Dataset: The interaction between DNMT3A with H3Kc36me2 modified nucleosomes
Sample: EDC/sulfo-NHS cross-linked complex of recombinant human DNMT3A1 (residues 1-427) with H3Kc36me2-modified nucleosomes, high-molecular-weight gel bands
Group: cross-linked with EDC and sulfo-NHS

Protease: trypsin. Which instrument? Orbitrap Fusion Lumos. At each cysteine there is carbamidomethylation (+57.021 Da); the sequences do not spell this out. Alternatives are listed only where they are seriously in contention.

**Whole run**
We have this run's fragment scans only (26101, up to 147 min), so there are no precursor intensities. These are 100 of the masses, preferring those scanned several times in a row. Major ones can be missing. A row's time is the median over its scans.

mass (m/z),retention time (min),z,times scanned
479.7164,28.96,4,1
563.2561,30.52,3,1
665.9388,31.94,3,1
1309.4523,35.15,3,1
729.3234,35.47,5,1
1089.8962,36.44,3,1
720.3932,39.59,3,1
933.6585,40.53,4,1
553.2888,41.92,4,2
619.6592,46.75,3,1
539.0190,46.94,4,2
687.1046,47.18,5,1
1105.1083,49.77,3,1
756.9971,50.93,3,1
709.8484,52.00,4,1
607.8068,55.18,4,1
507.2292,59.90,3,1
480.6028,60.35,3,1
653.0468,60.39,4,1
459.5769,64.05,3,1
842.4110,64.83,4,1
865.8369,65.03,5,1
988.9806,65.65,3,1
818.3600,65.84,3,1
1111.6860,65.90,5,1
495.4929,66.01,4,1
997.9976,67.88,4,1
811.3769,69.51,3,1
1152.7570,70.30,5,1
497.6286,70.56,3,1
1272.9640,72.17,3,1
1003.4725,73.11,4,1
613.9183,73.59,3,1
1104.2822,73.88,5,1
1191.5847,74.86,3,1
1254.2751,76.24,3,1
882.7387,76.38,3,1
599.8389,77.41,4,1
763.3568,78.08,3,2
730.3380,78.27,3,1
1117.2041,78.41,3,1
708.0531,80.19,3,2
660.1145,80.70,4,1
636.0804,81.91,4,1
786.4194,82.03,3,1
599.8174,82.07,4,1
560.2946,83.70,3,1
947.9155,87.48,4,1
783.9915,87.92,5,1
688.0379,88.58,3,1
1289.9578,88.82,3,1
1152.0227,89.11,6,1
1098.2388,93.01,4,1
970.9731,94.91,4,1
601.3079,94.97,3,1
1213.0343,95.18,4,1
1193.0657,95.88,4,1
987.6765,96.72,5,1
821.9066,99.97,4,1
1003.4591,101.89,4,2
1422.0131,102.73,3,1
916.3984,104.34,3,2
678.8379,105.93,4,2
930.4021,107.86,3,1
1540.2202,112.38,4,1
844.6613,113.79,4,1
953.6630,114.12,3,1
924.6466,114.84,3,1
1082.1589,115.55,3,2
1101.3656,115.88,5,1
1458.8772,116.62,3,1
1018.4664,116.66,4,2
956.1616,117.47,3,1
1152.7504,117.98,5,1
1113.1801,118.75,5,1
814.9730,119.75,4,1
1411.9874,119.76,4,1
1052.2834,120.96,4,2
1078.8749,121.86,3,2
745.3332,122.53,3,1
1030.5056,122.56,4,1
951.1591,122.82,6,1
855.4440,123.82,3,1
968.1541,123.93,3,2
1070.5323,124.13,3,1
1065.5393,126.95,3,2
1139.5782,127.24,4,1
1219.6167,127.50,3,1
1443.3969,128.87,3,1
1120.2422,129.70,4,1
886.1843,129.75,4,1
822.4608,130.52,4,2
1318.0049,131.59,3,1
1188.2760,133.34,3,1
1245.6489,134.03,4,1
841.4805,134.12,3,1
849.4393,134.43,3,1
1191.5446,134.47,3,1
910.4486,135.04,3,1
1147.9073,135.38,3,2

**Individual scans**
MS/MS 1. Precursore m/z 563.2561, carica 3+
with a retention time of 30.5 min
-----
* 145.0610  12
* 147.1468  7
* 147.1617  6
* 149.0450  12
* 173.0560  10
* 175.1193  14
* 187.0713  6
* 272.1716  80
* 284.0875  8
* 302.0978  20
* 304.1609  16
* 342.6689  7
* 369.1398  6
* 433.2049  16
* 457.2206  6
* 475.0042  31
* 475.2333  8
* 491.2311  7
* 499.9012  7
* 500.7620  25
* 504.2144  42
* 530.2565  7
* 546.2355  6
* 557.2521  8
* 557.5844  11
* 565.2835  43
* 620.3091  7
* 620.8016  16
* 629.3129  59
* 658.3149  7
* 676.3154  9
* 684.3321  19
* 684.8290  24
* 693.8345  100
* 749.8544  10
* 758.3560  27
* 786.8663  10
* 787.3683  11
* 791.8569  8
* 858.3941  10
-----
Assignments: 175.1193 is y1 +R; 304.1609 is y2 +E; 433.2049 is y3 +E; 500.7620 is y8^2; 565.2835 is y9^2 +E; 629.3129 is y10^2 +Q; 693.8345 is y11^2 +E; 758.3560 is y12^2 +E; 786.8663 is y13^2 +G; 173.0560 is b2 +DG; 302.0978 is b3 +E; 620.3091 is y10-H2O^2; 620.8016 is y10-NH3^2; 684.8290 is y11-H2O^2; 284.0875 is b3-H2O; 145.0610 is a2; 557.2521 is parent-H2O^3; 557.5844 is parent-NH3^3; 187.0713 is internal GE; 787.3683 is y13^2 13C
Interpretation: DGEEQEEPRGKEER 99%
Protein: DNA (cytosine-5)-methyltransferase 3A (DNMT3A, Q9Y6K1)

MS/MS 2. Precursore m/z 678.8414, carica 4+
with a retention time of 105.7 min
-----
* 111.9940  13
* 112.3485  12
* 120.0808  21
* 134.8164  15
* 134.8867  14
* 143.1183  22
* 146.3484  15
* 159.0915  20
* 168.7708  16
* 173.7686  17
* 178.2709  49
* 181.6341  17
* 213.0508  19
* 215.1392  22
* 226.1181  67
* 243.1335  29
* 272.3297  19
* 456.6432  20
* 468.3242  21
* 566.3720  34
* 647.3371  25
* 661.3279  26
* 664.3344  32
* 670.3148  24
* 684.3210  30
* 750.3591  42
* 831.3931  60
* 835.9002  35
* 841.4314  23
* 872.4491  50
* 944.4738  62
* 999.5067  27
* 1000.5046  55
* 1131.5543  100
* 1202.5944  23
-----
Assignments: 684.3210 is y5; 831.3931 is y6 +F; 944.4738 is y7 +I; 835.9002 is y15^2; 243.1335 is b2 +LE; 647.3371 is b5 +EKF; 872.4491 is b7 +PQ; 215.1392 is a2; 120.0808 is imm(F); 159.0915 is imm(W)
Interpretation: LEEKFPQVAATGDGPDIIFWAHDR 90%
Protein: Maltose/maltodextrin-binding periplasmic protein (malE, P0AEX9, Escherichia coli)

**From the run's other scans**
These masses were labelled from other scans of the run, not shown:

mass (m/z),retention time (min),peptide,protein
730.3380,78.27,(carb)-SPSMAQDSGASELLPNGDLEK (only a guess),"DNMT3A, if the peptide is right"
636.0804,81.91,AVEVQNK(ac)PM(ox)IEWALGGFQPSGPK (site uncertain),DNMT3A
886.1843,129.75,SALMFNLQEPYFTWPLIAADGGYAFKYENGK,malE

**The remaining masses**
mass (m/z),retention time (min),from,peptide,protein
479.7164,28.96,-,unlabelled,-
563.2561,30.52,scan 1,DGEEQEEPRGKEER,DNMT3A
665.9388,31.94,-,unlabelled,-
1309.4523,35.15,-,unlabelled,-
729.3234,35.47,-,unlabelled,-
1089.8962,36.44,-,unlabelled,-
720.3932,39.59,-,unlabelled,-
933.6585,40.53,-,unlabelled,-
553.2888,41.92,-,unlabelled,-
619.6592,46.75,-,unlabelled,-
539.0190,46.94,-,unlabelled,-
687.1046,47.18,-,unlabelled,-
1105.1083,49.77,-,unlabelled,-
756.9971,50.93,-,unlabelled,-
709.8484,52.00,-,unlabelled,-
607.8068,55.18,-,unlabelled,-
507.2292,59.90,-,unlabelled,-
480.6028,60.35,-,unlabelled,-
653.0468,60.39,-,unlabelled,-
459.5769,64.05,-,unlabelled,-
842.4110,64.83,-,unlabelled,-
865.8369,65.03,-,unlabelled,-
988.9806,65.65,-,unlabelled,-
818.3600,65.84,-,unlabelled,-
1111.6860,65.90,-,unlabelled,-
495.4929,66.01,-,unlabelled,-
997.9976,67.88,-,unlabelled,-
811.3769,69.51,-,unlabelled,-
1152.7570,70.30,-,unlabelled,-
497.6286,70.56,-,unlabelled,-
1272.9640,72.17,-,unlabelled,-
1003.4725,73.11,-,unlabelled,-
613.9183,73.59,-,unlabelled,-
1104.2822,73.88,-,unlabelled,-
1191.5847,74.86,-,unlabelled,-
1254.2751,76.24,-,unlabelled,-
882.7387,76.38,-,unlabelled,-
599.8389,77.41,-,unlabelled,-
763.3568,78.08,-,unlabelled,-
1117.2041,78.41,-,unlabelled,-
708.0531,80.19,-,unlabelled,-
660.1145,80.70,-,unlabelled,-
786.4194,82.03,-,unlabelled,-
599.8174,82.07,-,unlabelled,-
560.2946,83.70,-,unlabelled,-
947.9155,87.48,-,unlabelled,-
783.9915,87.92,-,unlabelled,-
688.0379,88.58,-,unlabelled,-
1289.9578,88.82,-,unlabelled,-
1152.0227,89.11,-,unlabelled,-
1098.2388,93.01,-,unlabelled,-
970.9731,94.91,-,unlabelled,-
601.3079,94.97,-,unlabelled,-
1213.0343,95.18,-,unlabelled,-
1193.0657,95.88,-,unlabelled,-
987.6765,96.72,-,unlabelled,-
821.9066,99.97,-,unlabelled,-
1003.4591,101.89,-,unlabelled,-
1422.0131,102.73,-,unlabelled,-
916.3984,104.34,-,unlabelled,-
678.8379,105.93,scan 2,LEEKFPQVAATGDGPDIIFWAHDR,malE
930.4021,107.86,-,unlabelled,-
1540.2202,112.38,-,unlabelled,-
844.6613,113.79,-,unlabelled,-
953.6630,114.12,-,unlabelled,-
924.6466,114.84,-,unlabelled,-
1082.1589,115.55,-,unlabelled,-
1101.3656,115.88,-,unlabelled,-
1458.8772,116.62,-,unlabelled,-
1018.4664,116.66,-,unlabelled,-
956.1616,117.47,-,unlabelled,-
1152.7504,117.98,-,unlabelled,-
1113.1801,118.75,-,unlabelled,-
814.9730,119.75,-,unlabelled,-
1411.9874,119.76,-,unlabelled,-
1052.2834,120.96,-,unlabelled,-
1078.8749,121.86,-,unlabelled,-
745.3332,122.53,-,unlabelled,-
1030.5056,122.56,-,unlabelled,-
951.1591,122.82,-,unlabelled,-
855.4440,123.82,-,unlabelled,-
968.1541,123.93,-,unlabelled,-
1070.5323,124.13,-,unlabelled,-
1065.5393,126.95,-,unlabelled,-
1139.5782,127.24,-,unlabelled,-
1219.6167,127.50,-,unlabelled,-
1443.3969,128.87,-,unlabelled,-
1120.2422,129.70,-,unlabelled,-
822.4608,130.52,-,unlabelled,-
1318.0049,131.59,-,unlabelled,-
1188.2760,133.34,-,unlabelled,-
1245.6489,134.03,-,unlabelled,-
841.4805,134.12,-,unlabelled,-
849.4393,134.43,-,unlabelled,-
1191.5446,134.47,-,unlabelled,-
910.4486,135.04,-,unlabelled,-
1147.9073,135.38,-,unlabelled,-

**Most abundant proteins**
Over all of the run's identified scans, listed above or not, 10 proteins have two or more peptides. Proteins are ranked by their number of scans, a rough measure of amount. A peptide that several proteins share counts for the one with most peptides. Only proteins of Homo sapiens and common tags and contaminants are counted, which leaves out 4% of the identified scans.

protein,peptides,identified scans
"Maltose/maltodextrin-binding periplasmic protein (malE, P0AEX9, Escherichia coli)",118,1452
"DNA (cytosine-5)-methyltransferase 3A (DNMT3A, Q9Y6K1)",92,805
"Histone H4 (H4C1, P62805)",14,56
"Histone H2A type 1-D (H2AC7, P20671) (or a close relative)",8,52
"Histone H2B type 1-D (H2BC5, P58876) (or a close relative)",12,23
"Keratin, type I cytoskeletal 10 (KRT10, P13645), a common contaminant",10,15
"Histone H3.3 (H3-3A, P84243) (or a close relative)",6,15
"Keratin, type II cytoskeletal 1 (KRT1, P04264), a common contaminant",7,8
"Keratin, type I cytoskeletal 9 (KRT9, P35527), a common contaminant",4,5
"Histone H2AX (H2AX, P16104) (or a close relative)",2,2